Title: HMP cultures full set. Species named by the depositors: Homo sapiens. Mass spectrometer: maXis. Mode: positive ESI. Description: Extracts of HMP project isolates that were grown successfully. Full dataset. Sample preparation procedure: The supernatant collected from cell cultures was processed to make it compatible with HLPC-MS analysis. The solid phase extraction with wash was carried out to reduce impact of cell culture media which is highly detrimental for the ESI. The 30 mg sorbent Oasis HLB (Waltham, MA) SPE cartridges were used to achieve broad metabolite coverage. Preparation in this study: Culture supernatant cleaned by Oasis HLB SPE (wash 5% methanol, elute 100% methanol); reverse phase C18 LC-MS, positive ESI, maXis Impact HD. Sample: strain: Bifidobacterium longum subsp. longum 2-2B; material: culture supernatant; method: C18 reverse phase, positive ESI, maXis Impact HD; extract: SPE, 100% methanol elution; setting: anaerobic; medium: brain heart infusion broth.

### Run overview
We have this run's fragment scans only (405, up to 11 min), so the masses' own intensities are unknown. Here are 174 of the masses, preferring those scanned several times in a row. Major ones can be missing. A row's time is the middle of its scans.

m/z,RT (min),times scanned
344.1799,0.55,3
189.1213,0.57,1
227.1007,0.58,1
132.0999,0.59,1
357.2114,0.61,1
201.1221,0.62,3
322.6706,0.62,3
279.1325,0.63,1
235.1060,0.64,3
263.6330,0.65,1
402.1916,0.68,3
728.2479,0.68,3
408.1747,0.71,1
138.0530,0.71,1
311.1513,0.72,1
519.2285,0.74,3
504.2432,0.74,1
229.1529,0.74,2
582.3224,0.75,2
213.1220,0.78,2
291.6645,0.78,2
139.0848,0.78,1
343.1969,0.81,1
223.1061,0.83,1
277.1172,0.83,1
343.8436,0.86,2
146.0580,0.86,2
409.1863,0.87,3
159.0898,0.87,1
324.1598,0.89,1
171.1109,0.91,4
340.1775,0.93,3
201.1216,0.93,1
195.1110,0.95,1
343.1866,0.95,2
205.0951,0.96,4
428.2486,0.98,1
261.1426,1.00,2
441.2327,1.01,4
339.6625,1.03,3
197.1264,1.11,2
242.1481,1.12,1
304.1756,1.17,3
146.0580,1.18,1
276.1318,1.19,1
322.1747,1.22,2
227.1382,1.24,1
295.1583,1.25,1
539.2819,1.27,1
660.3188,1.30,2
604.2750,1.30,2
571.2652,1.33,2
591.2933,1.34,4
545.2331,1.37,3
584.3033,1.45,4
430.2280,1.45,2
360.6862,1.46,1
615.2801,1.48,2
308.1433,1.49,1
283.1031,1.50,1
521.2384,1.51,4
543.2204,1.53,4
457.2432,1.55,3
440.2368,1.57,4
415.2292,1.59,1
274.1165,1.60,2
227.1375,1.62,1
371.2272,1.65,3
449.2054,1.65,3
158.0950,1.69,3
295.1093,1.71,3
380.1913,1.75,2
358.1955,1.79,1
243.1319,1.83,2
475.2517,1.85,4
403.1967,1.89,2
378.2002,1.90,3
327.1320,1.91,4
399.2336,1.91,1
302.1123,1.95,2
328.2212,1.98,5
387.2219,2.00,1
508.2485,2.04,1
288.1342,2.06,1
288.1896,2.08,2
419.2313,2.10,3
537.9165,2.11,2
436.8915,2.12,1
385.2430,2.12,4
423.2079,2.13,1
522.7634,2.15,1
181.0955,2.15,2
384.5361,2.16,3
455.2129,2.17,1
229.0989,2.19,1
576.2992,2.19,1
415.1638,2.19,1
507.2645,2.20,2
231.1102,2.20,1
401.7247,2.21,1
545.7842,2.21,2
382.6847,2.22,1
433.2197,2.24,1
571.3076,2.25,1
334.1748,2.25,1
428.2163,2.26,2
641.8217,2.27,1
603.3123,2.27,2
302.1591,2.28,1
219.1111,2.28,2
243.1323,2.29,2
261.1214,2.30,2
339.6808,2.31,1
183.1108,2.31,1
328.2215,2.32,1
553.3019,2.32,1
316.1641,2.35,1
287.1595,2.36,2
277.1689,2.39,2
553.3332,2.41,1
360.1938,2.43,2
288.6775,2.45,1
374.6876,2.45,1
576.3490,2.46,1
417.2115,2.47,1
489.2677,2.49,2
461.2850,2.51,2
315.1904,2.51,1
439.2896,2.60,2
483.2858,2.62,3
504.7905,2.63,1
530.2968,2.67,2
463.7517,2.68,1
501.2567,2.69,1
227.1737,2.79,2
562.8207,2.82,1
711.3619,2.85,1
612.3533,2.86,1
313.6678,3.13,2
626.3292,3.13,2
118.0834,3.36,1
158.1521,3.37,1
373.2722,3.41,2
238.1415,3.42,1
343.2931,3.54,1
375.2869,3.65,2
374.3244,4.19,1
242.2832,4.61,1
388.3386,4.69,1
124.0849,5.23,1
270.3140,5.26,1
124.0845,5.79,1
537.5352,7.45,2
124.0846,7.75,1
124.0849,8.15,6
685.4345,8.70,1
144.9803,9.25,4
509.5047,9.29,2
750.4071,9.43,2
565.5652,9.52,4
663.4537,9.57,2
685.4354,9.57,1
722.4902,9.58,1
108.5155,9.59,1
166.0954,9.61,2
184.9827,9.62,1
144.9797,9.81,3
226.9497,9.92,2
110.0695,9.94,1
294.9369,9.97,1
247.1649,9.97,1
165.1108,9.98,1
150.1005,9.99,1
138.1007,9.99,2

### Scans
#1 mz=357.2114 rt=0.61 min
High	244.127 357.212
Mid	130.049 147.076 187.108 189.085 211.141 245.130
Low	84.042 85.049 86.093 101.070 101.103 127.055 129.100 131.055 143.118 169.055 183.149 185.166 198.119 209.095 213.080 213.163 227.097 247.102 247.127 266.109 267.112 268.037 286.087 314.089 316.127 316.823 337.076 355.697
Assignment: [M+H]+ of C16H28N4O5; a weak lead is Ile-Pro-Gln, CCC(C)C(N)C(=O)N1CCCC1C(=O)NC(CCC(N)=O)C(=O)O or something close to it. (p = 0.52).
Candidates for C16H28N4O5 [M+H]+, with the chance of each:
Ile-Pro-Gln, CCC(C)C(N)C(=O)N1CCCC1C(=O)NC(CCC(N)=O)C(=O)O 0.26
Leu-Pro-Gln, CC(C)CC(N)C(=O)N1CCCC1C(=O)NC(CCC(N)=O)C(=O)O 0.15
something else 0.59
Assigned peaks:
m/z 101.070 C4H9N2O+
m/z 130.049 C5H8NO3+
m/z 147.076 C5H11N2O3+
m/z 183.149 C10H19N2O+ (loss of C6H10N2O4)
m/z 187.108 C8H15N2O3+ (loss of C8H14N2O2)
m/z 211.141 C6H19N4O4+ (loss of C10H10O)
m/z 244.127 C10H18N3O4+ (loss of C6H11NO)
m/z 357.212 precursor

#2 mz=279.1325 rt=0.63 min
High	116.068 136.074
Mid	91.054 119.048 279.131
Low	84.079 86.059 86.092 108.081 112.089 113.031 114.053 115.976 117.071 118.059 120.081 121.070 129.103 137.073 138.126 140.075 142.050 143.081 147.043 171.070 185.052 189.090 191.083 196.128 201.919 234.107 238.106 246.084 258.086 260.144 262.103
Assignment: [M+H]+ of C14H18N2O4; probably tyrosyl-proline, NC(Cc1ccc(O)cc1)C(=O)N1CCCC1C(=O)O or a near isomer. (p = 0.76). Class: Carboxylic acids and derivatives.
Assigned peaks:
m/z 91.054 C7H7+ (loss of C7H12N2O4)
m/z 119.048 C8H7O+ (loss of C6H12N2O3)
m/z 136.074 C8H10NO+ (loss of C6H9NO3)
m/z 147.043 C9H7O2+ (loss of C5H12N2O2)
m/z 279.131 precursor

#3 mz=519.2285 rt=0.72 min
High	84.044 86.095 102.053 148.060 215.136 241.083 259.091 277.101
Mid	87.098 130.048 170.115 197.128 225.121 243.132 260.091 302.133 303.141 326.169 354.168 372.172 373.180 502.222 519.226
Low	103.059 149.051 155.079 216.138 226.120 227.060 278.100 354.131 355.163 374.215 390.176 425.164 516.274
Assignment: Ion C21H35N4O11+, likely [M+H]+ of C21H34N4O11; structure open. (p = 0.97). Class: Polypeptides.
Candidates for C21H34N4O11 [M+H]+, with the chance of each:
CC(C)CC(NC(=O)C(N)CCC(=O)O)C(=O)NC(CCC(=O)O)C(=O)NC(CCC(=O)O)C(=O)O (in silico) 0.15
something else 0.85
Assigned peaks:
m/z 84.044 C4H6NO+
m/z 148.060 C5H10NO4+
m/z 197.128 C10H17N2O2+
m/z 241.083 C10H13N2O5+
m/z 243.132 C11H19N2O4+
m/z 259.091 C10H15N2O6+
m/z 277.101 C10H17N2O7+
m/z 302.133 C12H20N3O6+
m/z 326.169 C15H24N3O5+ (loss of C6H11NO6)
m/z 354.131 C20H20NO5+
m/z 355.163 C20H23N2O4+
m/z 373.180 C13H29N2O10+ (loss of C8H6N2O)
m/z 390.176 C17H28NO9+ (loss of C4H7N3O2)
m/z 425.164 C18H25N4O8+
m/z 502.222 C21H34N4O10+•
m/z 519.226 precursor

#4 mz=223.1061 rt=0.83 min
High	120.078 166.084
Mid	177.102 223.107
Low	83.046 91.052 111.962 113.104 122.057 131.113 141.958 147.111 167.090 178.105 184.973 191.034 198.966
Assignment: C11H14N2O3, seen as [M+H]+. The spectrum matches Glycyl-L-phenylalanine, O=C(O)C(Cc1ccccc1)NC(=O)CN (MSI level 2). Belongs to Organic acids and derivatives > Carboxylic acids and derivatives.
Assigned peaks:
m/z 177.102 C10H13N2O+ (loss of CH2O2)
m/z 223.107 precursor

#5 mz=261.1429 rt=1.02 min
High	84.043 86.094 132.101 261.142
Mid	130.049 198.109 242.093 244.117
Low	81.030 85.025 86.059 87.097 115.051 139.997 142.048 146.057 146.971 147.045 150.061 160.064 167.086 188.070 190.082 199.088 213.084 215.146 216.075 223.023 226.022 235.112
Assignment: [M+H]+ of C11H20N2O5; a weak lead is gamma-Glutamylleucine, CC(C)CC(NC(=O)CCC(N)C(=O)O)C(=O)O or something close to it. (p = 0.54). Class: Carboxylic acids and derivatives. A better scan would help confirm this.
Candidates for C11H20N2O5 [M+H]+, with the chance of each:
gamma-Glutamylleucine, CC(C)CC(NC(=O)CCC(N)C(=O)O)C(=O)O 0.30
gamma-Glu-Ile, CCC(C)C(NC(=O)CCC(N)C(=O)O)C(=O)O 0.19
2-[[(4S)-4-amino-4-carboxybutanoyl]amino]hexanoic acid, CCCCC(NC(=O)CCC(N)C(=O)O)C(=O)O 0.04
Glu-Leu, CC(C)CC(NC(=O)C(N)CCC(=O)O)C(=O)O 0.03
something else 0.44
Assigned peaks:
m/z 84.043 C4H6NO+ (loss of C7H15NO4)
m/z 86.059 C4H8NO+ (loss of C7H13NO4)
m/z 130.049 C5H8NO3+ (loss of C6H13NO2)
m/z 132.101 C6H14NO2+ (loss of C5H7NO3)
m/z 244.117 C11H18NO5+ (loss of NH3)
m/z 261.142 precursor

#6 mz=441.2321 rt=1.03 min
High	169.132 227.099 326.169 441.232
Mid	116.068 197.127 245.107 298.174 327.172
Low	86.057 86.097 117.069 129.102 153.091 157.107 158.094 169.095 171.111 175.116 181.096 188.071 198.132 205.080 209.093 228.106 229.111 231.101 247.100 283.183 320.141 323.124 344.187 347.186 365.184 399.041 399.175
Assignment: Ion C20H33N4O7+, likely [M+H]+ of C20H32N4O7; structure open. (p = 0.96).
Candidates for C20H32N4O7 [M+H]+, with the chance of each:
CC(C)C(NC(=O)C1CCCN1)C(=O)NC(CCC(=O)O)C(=O)N1CCCC1C(=O)O (in silico) 0.15
something else 0.85
Assigned peaks:
m/z 86.097 C5H12N+
m/z 129.102 C6H13N2O+
m/z 153.091 C9H13O2+
m/z 157.107 C6H13N4O+
m/z 181.096 C9H13N2O2+
m/z 188.071 C11H10NO2+
m/z 197.127 C10H17N2O2+
m/z 209.093 C10H13N2O3+
m/z 227.099 C5H15N4O6+
m/z 228.106 C7H18NO7+
m/z 231.101 C14H15O3+
m/z 245.107 C5H17N4O7+ (loss of C15H16)
m/z 298.174 C14H24N3O4+ (loss of C6H9NO3)
m/z 326.169 C15H24N3O5+ (loss of C5H9NO2)
m/z 441.232 precursor

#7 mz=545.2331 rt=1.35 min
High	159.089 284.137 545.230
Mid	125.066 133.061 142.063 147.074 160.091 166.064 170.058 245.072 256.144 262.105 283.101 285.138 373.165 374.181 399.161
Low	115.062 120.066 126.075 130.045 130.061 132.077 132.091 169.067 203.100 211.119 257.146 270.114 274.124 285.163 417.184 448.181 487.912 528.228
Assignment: Ion C25H33N6O8+, likely [M+H]+ of C25H32N6O8; structure open. (p = 0.95).
Candidates for C25H32N6O8 [M+H]+, with the chance of each:
NC(=O)CCC(NC(=O)C(CC(=O)O)NC(=O)C(Cc1c[nH]c2ccccc12)NC(=O)C1CCCN1)C(=O)O (in silico) 0.21
something else 0.79
Assigned peaks:
m/z 130.061 C4H8N3O2+
m/z 133.061 C4H9N2O3+
m/z 166.064 C12H8N+
m/z 211.119 C9H15N4O2+
m/z 245.072 C4H13N4O8+
m/z 256.144 C15H18N3O+
m/z 274.124 C7H20N3O8+
m/z 399.161 C15H23N6O7+ (loss of C10H10O)
m/z 448.181 C20H26N5O7+ (loss of C5H7NO)
m/z 528.228 C25H32N6O7+•
m/z 545.230 precursor

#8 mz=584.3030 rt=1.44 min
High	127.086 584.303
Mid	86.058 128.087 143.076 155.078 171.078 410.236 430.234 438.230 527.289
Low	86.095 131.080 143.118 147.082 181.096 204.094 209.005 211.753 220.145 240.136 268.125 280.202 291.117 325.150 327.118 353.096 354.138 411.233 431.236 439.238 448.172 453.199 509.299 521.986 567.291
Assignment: Ion C25H42N7O9+, likely [M+H]+ of C25H41N7O9; structure open. (p = 0.91). Class: Polypeptides. A better scan would help confirm this.
Assigned peaks:
m/z 127.086 C6H11N2O+
m/z 131.080 C5H11N2O2+
m/z 143.118 C7H15N2O+
m/z 171.078 C10H9N3+•
m/z 268.125 C7H18N5O6+
m/z 280.202 C15H26N3O2+
m/z 327.118 C14H19N2O7+
m/z 353.096 C15H17N2O8+
m/z 430.234 C23H32N3O5+ (loss of C2H10N4O4)
m/z 439.238 C17H35N4O9+ (loss of C8H7N3)
m/z 584.303 precursor

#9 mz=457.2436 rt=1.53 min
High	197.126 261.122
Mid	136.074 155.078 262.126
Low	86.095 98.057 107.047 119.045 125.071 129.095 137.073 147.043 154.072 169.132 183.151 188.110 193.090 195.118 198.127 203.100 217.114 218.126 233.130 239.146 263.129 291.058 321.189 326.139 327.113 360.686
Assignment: [M+H]+ of C24H32N4O5; a weak lead is Mabetailiamide, CC(C)C1NC(=O)C2CCCN2C(=O)C(Cc2ccc(O)cc2)NC(=O)C2CCCN2C1=O or something close to it. (p = 0.58). Class: Carboxylic acids and derivatives.
Assigned peaks:
m/z 154.072 C4H12NO5+
m/z 261.122 C14H17N2O3+ (loss of C10H16N2O2)

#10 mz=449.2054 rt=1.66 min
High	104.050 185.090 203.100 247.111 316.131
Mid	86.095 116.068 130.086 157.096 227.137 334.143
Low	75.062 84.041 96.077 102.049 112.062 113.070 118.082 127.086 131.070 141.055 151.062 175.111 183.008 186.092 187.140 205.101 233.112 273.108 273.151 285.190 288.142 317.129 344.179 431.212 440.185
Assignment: [M+H]+ of C18H32N4O7S; probably CSCCC(NC(=O)C(NC(=O)C(N)C(C)O)C(C)O)C(=O)N1CCCC1C(=O)O or a near isomer. (p = 0.74). Class: Carboxylic acids and derivatives.
Assigned peaks:
m/z 86.095 C5H12N+
m/z 104.050 C7H6N+
m/z 113.070 C5H9N2O+
m/z 127.086 C6H11N2O+
m/z 130.086 C6H12NO2+
m/z 131.070 C6H11O3+
m/z 157.096 C7H13N2O2+
m/z 175.111 C12H15O+
m/z 227.137 C11H19N2O3+
m/z 233.112 C9H17N2O5+
m/z 247.111 C10H19N2O3S+
m/z 273.108 C11H17N2O6+ (loss of C7H16N2OS)
m/z 273.151 C14H25O3S+ (loss of C4H8N4O4)
m/z 285.190 C13H25N4O3+ (loss of C5H8O4S)
m/z 316.131 C13H22N3O4S+ (loss of C5H11NO3)
m/z 317.129 C17H21N2O2S+
m/z 334.143 C13H24N3O5S+ (loss of C5H9NO2)
m/z 344.179 C15H26N3O6+ (loss of C3H7NOS)

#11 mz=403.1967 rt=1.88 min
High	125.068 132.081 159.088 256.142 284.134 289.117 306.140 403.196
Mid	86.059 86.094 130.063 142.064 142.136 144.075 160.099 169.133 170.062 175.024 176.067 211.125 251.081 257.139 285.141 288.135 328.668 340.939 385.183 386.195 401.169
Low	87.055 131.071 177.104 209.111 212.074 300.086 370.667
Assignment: [M+H]+ of C20H26N4O5; a weak lead is CC(O)C(NC(=O)C(Cc1c[nH]c2ccccc12)NC(=O)C1CCCN1)C(=O)O or something close to it. (p = 0.62). Class: Carboxylic acids and derivatives.
Assigned peaks:
m/z 86.059 C4H8NO+
m/z 87.055 C3H7N2O+
m/z 132.081 C9H10N+
m/z 142.064 C10H8N+
m/z 144.075 C5H10N3O2+
m/z 159.088 C5H11N4O2+
m/z 160.099 C10H12N2+•
m/z 169.133 C9H17N2O+
m/z 209.111 C7H17N2O5+ (loss of C13H10N2)
m/z 256.142 C12H20N2O4+•
m/z 257.139 C14H17N4O+ (loss of C6H10O4)
m/z 284.134 C13H20N2O5+•
m/z 288.135 C15H18N3O3+ (loss of C5H9NO2)
m/z 289.117 C15H17N2O4+ (loss of C5H10N2O)
m/z 300.086 C16H14NO5+ (loss of C4H13N3)
m/z 386.195 C20H26N4O4+•
m/z 403.196 precursor

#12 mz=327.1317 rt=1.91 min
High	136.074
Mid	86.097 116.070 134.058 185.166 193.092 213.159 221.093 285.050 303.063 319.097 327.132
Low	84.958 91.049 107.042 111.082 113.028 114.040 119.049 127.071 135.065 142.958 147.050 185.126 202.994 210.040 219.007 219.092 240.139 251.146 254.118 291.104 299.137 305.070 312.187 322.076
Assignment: Ion C18H19N2O4+, likely [M+H]+ of C18H18N2O4; structure open. A better scan would help confirm this. (p = 0.82).
Candidates for C18H18N2O4 [M+H]+, with the chance of each:
O=C1NC(Cc2ccc(O)cc2)C(=O)NC1Cc1ccc(O)cc1 0.38
something else 0.62
Assigned peaks:
m/z 86.097 C5H12N+
m/z 91.049 C2H7N2O2+
m/z 116.070 C5H10NO2+
m/z 119.049 C8H7O+
m/z 135.065 C5H11O4+ (loss of C13H8N2)
m/z 219.092 C15H11N2+ (loss of C3H8O4)
m/z 221.093 C11H13N2O3+ (loss of C7H6O)
m/z 240.139 C16H18NO+ (loss of C2HNO3)
m/z 254.118 C16H16NO2+ (loss of C2H3NO2)
m/z 299.137 C17H19N2O3+ (loss of CO)
m/z 327.132 precursor

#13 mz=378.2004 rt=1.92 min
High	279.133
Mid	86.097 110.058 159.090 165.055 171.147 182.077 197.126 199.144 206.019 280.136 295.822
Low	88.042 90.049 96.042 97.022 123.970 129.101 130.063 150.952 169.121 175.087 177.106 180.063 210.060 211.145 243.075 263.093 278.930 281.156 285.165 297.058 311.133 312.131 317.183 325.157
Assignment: Ion C19H28N3O5+, likely [M+H]+ of C19H27N3O5; structure open. A better scan would help confirm this. (p = 0.83).
Candidates for C19H27N3O5 [M+H]+, with the chance of each:
Val-Pro-Tyr, CC(C)C(N)C(=O)N1CCCC1C(=O)NC(Cc1ccc(O)cc1)C(=O)O 0.42
something else 0.58
Assigned peaks:
m/z 86.097 C5H12N+
m/z 129.101 C6H13N2O+
m/z 159.090 C10H11N2+
m/z 165.055 C9H9O3+
m/z 169.121 C10H17O2+
m/z 175.087 C10H11N2O+
m/z 182.077 C4H12N3O5+ (loss of C15H16)
m/z 199.144 C10H19N2O2+ (loss of C9H9NO3)
m/z 279.133 C14H19N2O4+ (loss of C5H9NO)
m/z 317.183 C18H25N2O3+ (loss of CH3NO2)

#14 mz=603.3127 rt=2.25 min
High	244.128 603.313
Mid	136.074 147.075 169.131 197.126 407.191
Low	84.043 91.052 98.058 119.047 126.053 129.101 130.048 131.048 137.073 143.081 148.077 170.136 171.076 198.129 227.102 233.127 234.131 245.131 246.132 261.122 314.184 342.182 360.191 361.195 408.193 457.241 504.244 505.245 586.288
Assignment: [M+H]+ of C29H42N6O8; probably CC(C)C(N)C(=O)N1CCCC1C(=O)NC(Cc1ccc(O)cc1)C(=O)N1CCCC1C(=O)NC(CCC(N)=O)C(=O)O or a near isomer. (p = 0.78). Class: Polypeptides.
Assigned peaks:
m/z 197.126 C8H15N5O+•
m/z 233.127 C13H17N2O2+
m/z 244.128 C10H18N3O4+
m/z 261.122 C14H17N2O3+
m/z 360.191 C19H26N3O4+
m/z 407.191 C19H27N4O6+ (loss of C10H16N2O2)
m/z 504.244 C24H34N5O7+ (loss of C5H9NO)
m/z 603.313 precursor

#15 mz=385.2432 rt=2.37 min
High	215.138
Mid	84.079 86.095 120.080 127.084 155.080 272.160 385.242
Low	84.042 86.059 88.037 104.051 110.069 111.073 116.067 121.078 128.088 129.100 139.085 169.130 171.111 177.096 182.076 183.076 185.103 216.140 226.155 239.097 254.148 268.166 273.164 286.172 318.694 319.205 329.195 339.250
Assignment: Ion C18H33N4O5+, likely [M+H]+ of C18H32N4O5; structure open. (p = 0.94). Class: Polypeptides.
Candidates for C18H32N4O5 [M+H]+, with the chance of each:
CCC(C)C(N)C(=O)NCC(=O)N1CCCC1C(=O)NC(C(=O)O)C(C)C (in silico) 0.11
CC(C)CC(N)C(=O)NCC(=O)N1CCCC1C(=O)NC(C(=O)O)C(C)C (in silico) 0.11
something else 0.78
Assigned peaks:
m/z 86.095 C5H12N+
m/z 155.080 C7H11N2O2+
m/z 182.076 C4H12N3O5+
m/z 215.138 C10H19N2O3+ (loss of C8H14N2O2)
m/z 254.148 C12H20N3O3+ (loss of C6H13NO2)
m/z 272.160 C12H22N3O4+ (loss of C6H11NO)
m/z 385.242 precursor

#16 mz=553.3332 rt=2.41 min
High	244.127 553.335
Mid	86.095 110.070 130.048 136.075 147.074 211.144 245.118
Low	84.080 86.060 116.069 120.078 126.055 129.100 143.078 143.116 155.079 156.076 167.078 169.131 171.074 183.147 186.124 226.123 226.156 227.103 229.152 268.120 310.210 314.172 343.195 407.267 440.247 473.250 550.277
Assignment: [M+H]+ of C26H44N6O7; a weak lead is CC(C)CC(N)C(=O)N1CCCC1C(=O)NC(C(=O)N1CCCC1C(=O)NC(CCC(N)=O)C(=O)O)C(C)C or something close to it. (p = 0.54).
Assigned peaks:
m/z 84.080 C5H10N+
m/z 86.060 C4H8NO+
m/z 86.095 C5H12N+
m/z 126.055 C6H8NO2+
m/z 136.075 C8H10NO+
m/z 186.124 C8H16N3O2+
m/z 211.144 C11H19N2O2+
m/z 310.210 C16H28N3O3+
m/z 440.247 C20H34N5O6+ (loss of C6H11NO)
m/z 473.250 C23H33N6O5+
m/z 553.335 precursor

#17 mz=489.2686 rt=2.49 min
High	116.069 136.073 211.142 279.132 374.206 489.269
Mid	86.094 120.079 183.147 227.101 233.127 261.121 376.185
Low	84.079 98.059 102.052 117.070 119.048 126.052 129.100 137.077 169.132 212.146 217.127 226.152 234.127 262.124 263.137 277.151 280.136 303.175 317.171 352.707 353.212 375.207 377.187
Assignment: [M+H]+ of C25H36N4O6; a weak lead is CC(C)CC(N)C(=O)N1CCCC1C(=O)NC(Cc1ccc(O)cc1)C(=O)N1CCCC1C(=O)O or something close to it. (p = 0.52). Class: Polypeptides.
Candidates for C25H36N4O6 [M+H]+, with the chance of each:
CC(C)CC(N)C(=O)N1CCCC1C(=O)NC(Cc1ccc(O)cc1)C(=O)N1CCCC1C(=O)O 0.21
CCC(C)C(N)C(=O)N1CCCC1C(=O)NC(Cc1ccc(O)cc1)C(=O)N1CCCC1C(=O)O (in silico) 0.04
something else 0.75
Assigned peaks:
m/z 98.059 C5H8NO+
m/z 119.048 C8H7O+
m/z 211.142 C11H19N2O2+
m/z 217.127 C8H17N4O3+
m/z 227.101 C10H15N2O4+
m/z 233.127 C13H17N2O2+
m/z 261.121 C14H17N2O3+
m/z 263.137 C14H19N2O3+
m/z 279.132 C14H19N2O4+
m/z 353.212 C23H29O3+ (loss of C2H8N4O3)
m/z 374.206 C20H28N3O4+ (loss of C5H9NO2)
m/z 376.185 C19H26N3O5+ (loss of C6H11NO)
m/z 489.269 precursor

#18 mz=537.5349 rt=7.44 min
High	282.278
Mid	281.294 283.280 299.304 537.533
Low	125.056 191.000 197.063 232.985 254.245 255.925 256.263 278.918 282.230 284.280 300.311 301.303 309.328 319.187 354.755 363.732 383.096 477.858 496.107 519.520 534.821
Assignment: [M+H]+ of C34H68N2O2; a weak lead is N-[2-(hexadecanoylamino)ethyl]hexadecanamide, CCCCCCCCCCCCCCCC(=O)NCCNC(=O)CCCCCCCCCCCCCCC or something close to it. (p = 0.67). Class: Fatty Acyls.
Assigned peaks:
m/z 281.294 C18H37N2+
m/z 282.278 C18H36NO+
m/z 299.304 C18H39N2O+
m/z 537.533 precursor

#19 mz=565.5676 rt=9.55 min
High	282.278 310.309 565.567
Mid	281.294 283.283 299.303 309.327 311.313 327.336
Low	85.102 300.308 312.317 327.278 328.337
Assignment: [M+H]+ of C36H72N2O2; probably N-[2-(hexadecanoylamino)ethyl]octadecanamide, CCCCCCCCCCCCCCCCCC(=O)NCCNC(=O)CCCCCCCCCCCCCCC or a near isomer. (p = 0.73). Class: Fatty Acyls.
Assigned peaks:
m/z 281.294 C18H37N2+
m/z 282.278 C18H36NO+
m/z 299.303 C18H39N2O+
m/z 309.327 C20H41N2+
m/z 310.309 C20H40NO+
m/z 327.336 C20H43N2O+
m/z 565.567 precursor

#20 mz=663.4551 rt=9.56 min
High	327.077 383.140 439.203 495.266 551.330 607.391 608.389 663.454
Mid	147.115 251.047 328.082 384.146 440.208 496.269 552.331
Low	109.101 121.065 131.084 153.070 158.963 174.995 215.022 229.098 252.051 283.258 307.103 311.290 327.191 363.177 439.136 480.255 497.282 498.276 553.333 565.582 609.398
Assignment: C42H63O4P, seen as [M+H]+. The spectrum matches Tris(2,4-di-tert-butylphenyl)phosphate, c1(C(C)(C)C)cc(C(C)(C)C)ccc1OP(=O)(Oc1ccc(C(C)(C)C)cc1C(C)(C)C)Oc1ccc(C(C)(C)C)cc1C(C)(C)C (MSI level 2). (Organic acids and derivatives / Organic phosphoric acids and derivatives).
Assigned peaks:
m/z 383.140 C22H24O4P+
m/z 439.203 C26H32O4P+
m/z 495.266 C30H40O4P+ (loss of C12H24)
m/z 551.330 C34H48O4P+ (loss of C8H16)
m/z 607.391 C38H56O4P+ (loss of C4H8)
m/z 663.454 precursor

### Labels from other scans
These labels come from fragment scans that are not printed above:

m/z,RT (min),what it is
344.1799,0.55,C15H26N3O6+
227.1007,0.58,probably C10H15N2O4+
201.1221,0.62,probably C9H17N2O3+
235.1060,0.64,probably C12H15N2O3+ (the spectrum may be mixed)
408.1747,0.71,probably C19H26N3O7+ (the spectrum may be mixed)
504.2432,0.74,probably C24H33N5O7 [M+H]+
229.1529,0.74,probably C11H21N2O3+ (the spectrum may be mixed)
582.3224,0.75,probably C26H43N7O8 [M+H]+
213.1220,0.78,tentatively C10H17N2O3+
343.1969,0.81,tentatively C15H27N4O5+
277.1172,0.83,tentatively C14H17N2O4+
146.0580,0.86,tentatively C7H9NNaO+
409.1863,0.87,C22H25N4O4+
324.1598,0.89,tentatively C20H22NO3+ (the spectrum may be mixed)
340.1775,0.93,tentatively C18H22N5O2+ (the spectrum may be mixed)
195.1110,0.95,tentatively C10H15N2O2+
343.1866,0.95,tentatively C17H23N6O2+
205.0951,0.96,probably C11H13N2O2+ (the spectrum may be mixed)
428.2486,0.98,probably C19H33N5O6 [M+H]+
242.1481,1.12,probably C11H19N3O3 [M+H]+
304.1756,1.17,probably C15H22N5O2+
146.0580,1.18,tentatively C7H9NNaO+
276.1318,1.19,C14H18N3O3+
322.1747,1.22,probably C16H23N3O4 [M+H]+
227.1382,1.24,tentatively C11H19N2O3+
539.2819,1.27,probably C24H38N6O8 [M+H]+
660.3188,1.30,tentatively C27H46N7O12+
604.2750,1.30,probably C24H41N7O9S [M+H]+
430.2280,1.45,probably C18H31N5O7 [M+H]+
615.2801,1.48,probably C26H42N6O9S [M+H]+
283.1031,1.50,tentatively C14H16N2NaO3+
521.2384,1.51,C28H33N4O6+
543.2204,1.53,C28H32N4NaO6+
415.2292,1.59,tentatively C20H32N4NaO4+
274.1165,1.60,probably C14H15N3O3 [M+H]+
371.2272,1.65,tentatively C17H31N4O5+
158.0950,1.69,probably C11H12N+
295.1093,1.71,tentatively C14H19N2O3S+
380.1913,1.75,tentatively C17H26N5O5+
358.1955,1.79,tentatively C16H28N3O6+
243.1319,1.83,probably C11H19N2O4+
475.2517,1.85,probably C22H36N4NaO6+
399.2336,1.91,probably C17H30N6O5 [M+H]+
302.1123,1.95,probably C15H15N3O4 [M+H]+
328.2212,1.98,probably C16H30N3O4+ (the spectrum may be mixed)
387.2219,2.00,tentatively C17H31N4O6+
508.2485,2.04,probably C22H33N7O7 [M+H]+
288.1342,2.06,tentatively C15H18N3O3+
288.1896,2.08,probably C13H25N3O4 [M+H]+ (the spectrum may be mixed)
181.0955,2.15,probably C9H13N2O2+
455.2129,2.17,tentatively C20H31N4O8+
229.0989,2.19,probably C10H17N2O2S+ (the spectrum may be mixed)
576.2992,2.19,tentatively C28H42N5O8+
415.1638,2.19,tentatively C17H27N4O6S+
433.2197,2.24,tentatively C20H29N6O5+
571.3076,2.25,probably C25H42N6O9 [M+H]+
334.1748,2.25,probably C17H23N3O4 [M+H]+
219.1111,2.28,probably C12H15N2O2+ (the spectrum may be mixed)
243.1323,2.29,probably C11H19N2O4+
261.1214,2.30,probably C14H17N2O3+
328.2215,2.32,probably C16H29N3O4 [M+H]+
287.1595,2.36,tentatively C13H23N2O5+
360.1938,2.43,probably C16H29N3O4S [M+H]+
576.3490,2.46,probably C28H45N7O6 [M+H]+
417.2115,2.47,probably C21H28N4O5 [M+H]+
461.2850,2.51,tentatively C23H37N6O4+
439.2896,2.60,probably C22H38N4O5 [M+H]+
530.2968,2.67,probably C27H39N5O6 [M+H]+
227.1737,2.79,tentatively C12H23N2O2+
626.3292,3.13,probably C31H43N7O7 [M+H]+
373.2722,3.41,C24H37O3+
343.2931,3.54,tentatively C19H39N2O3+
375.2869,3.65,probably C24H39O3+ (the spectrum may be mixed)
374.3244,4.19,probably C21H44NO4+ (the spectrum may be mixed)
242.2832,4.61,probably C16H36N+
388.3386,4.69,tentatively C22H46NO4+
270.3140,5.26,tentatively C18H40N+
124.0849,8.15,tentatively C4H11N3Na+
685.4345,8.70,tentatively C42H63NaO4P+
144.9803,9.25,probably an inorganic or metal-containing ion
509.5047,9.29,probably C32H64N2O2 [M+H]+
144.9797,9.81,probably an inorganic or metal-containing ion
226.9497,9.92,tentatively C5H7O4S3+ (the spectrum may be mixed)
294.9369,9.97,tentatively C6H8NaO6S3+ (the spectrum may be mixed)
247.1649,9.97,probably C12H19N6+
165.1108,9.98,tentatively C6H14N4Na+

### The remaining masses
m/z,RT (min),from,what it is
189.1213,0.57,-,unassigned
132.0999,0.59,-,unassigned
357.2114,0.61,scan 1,"tentatively Ile-Pro-Gln or an isomer, C16H28N4O5 [M+H]+"
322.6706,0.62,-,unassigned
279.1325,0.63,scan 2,"likely tyrosyl-proline or an isomer, C14H18N2O4 [M+H]+"
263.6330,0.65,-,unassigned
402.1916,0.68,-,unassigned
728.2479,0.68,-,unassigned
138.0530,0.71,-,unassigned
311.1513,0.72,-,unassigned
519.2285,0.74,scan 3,probably C21H34N4O11 [M+H]+
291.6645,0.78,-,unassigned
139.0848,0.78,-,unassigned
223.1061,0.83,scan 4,"putatively Glycyl-L-phenylalanine, C11H14N2O3 [M+H]+"
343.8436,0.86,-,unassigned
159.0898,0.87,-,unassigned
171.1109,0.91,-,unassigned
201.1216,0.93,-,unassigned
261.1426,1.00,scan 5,"tentatively gamma-Glutamylleucine or an isomer, C11H20N2O5 [M+H]+"
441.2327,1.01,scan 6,probably C20H32N4O7 [M+H]+
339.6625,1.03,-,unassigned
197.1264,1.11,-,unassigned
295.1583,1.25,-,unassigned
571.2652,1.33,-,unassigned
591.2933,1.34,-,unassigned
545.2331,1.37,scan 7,probably C25H32N6O8 [M+H]+
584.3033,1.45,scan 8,probably C25H41N7O9 [M+H]+
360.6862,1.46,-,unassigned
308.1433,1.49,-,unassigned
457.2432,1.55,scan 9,"tentatively Mabetailiamide or an isomer, C24H32N4O5 [M+H]+"
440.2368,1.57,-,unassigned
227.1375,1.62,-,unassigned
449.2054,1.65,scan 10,"likely CSCCC(NC(=O)C(NC(=O)C(N)C(C)O)C(C)O)C(=O)N1CCCC1C(=O)O or an isomer, C18H32N4O7S [M+H]+"
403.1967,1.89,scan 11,"tentatively CC(O)C(NC(=O)C(Cc1c[nH]c2ccccc12)NC(=O)C1CCCN1)C(=O)O or an isomer, C20H26N4O5 [M+H]+"
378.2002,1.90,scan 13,probably C19H27N3O5 [M+H]+
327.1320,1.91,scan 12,probably C18H18N2O4 [M+H]+
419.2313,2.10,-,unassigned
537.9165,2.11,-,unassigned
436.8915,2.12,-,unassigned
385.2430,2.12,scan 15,probably C18H32N4O5 [M+H]+
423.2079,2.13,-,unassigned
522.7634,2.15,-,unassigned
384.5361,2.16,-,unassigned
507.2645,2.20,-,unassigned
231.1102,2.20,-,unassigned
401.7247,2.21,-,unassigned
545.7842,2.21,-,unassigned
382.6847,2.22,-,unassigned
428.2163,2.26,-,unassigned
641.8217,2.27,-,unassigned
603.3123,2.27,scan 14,"likely CC(C)C(N)C(=O)N1CCCC1C(=O)NC(Cc1ccc(O)cc1)C(=O)N1CCCC1C(=O)NC(CCC(N)=O)C(=O)O or an isomer, C29H42N6O8 [M+H]+"
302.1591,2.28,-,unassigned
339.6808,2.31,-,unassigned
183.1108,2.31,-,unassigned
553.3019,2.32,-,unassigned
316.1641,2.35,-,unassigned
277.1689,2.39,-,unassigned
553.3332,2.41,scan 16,"tentatively CC(C)CC(N)C(=O)N1CCCC1C(=O)NC(C(=O)N1CCCC1C(=O)NC(CCC(N)=O)C(=O)O)C(C)C or an isomer, C26H44N6O7 [M+H]+"
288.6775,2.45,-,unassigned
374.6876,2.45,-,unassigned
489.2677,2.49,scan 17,"tentatively CC(C)CC(N)C(=O)N1CCCC1C(=O)NC(Cc1ccc(O)cc1)C(=O)N1CCCC1C(=O)O or an isomer, C25H36N4O6 [M+H]+"
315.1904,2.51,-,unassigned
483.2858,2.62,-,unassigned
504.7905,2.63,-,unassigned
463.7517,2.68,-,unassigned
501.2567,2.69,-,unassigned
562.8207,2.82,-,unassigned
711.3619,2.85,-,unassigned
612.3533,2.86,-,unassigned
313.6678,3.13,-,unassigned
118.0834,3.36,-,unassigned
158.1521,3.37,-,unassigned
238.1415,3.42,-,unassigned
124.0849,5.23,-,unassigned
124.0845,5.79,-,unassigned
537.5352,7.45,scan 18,"tentatively N-[2-(hexadecanoylamino)ethyl]hexadecanamide or an isomer, C34H68N2O2 [M+H]+, usually a lab contaminant"
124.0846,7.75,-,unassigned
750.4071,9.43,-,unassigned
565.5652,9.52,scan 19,"likely N-[2-(hexadecanoylamino)ethyl]octadecanamide or an isomer, C36H72N2O2 [M+H]+, usually a lab contaminant"
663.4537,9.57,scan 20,"putatively Tris(2,4-di-tert-butylphenyl)phosphate, C42H63O4P [M+H]+, usually a lab contaminant"
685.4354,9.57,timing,"probably [M+Na]+ of the molecule that gives 663.4537 (putatively Tris(2,4-di-tert-butylphenyl)phosphate), usually a lab contaminant"
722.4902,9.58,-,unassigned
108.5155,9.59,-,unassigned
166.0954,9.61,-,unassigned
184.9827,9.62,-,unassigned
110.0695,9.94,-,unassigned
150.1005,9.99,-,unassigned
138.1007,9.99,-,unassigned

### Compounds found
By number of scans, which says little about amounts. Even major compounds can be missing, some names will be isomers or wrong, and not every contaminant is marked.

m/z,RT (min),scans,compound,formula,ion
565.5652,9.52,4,"likely N-[2-(hexadecanoylamino)ethyl]octadecanamide or an isomer, usually a lab contaminant",C36H72N2O2,[M+H]+
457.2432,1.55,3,tentatively Mabetailiamide or an isomer,C24H32N4O5,[M+H]+
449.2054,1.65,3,likely CSCCC(NC(=O)C(NC(=O)C(N)C(C)O)C(C)O)C(=O)N1CCCC1C(=O)O or an isomer,C18H32N4O7S,[M+H]+
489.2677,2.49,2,tentatively CC(C)CC(N)C(=O)N1CCCC1C(=O)NC(Cc1ccc(O)cc1)C(=O)N1CCCC1C(=O)O or an isomer,C25H36N4O6,[M+H]+
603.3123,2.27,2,likely CC(C)C(N)C(=O)N1CCCC1C(=O)NC(Cc1ccc(O)cc1)C(=O)N1CCCC1C(=O)NC(CCC(N)=O)C(=O)O or an isomer,C29H42N6O8,[M+H]+
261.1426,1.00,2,tentatively gamma-Glutamylleucine or an isomer,C11H20N2O5,[M+H]+
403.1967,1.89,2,tentatively CC(O)C(NC(=O)C(Cc1c[nH]c2ccccc12)NC(=O)C1CCCN1)C(=O)O or an isomer,C20H26N4O5,[M+H]+
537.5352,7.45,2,"tentatively N-[2-(hexadecanoylamino)ethyl]hexadecanamide or an isomer, usually a lab contaminant",C34H68N2O2,[M+H]+
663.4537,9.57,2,"putatively Tris(2,4-di-tert-butylphenyl)phosphate, usually a lab contaminant",C42H63O4P,[M+H]+
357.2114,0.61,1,tentatively Ile-Pro-Gln or an isomer,C16H28N4O5,[M+H]+
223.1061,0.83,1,putatively Glycyl-L-phenylalanine,C11H14N2O3,[M+H]+
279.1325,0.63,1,likely tyrosyl-proline or an isomer,C14H18N2O4,[M+H]+
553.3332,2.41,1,tentatively CC(C)CC(N)C(=O)N1CCCC1C(=O)NC(C(=O)N1CCCC1C(=O)NC(CCC(N)=O)C(=O)O)C(C)C or an isomer,C26H44N6O7,[M+H]+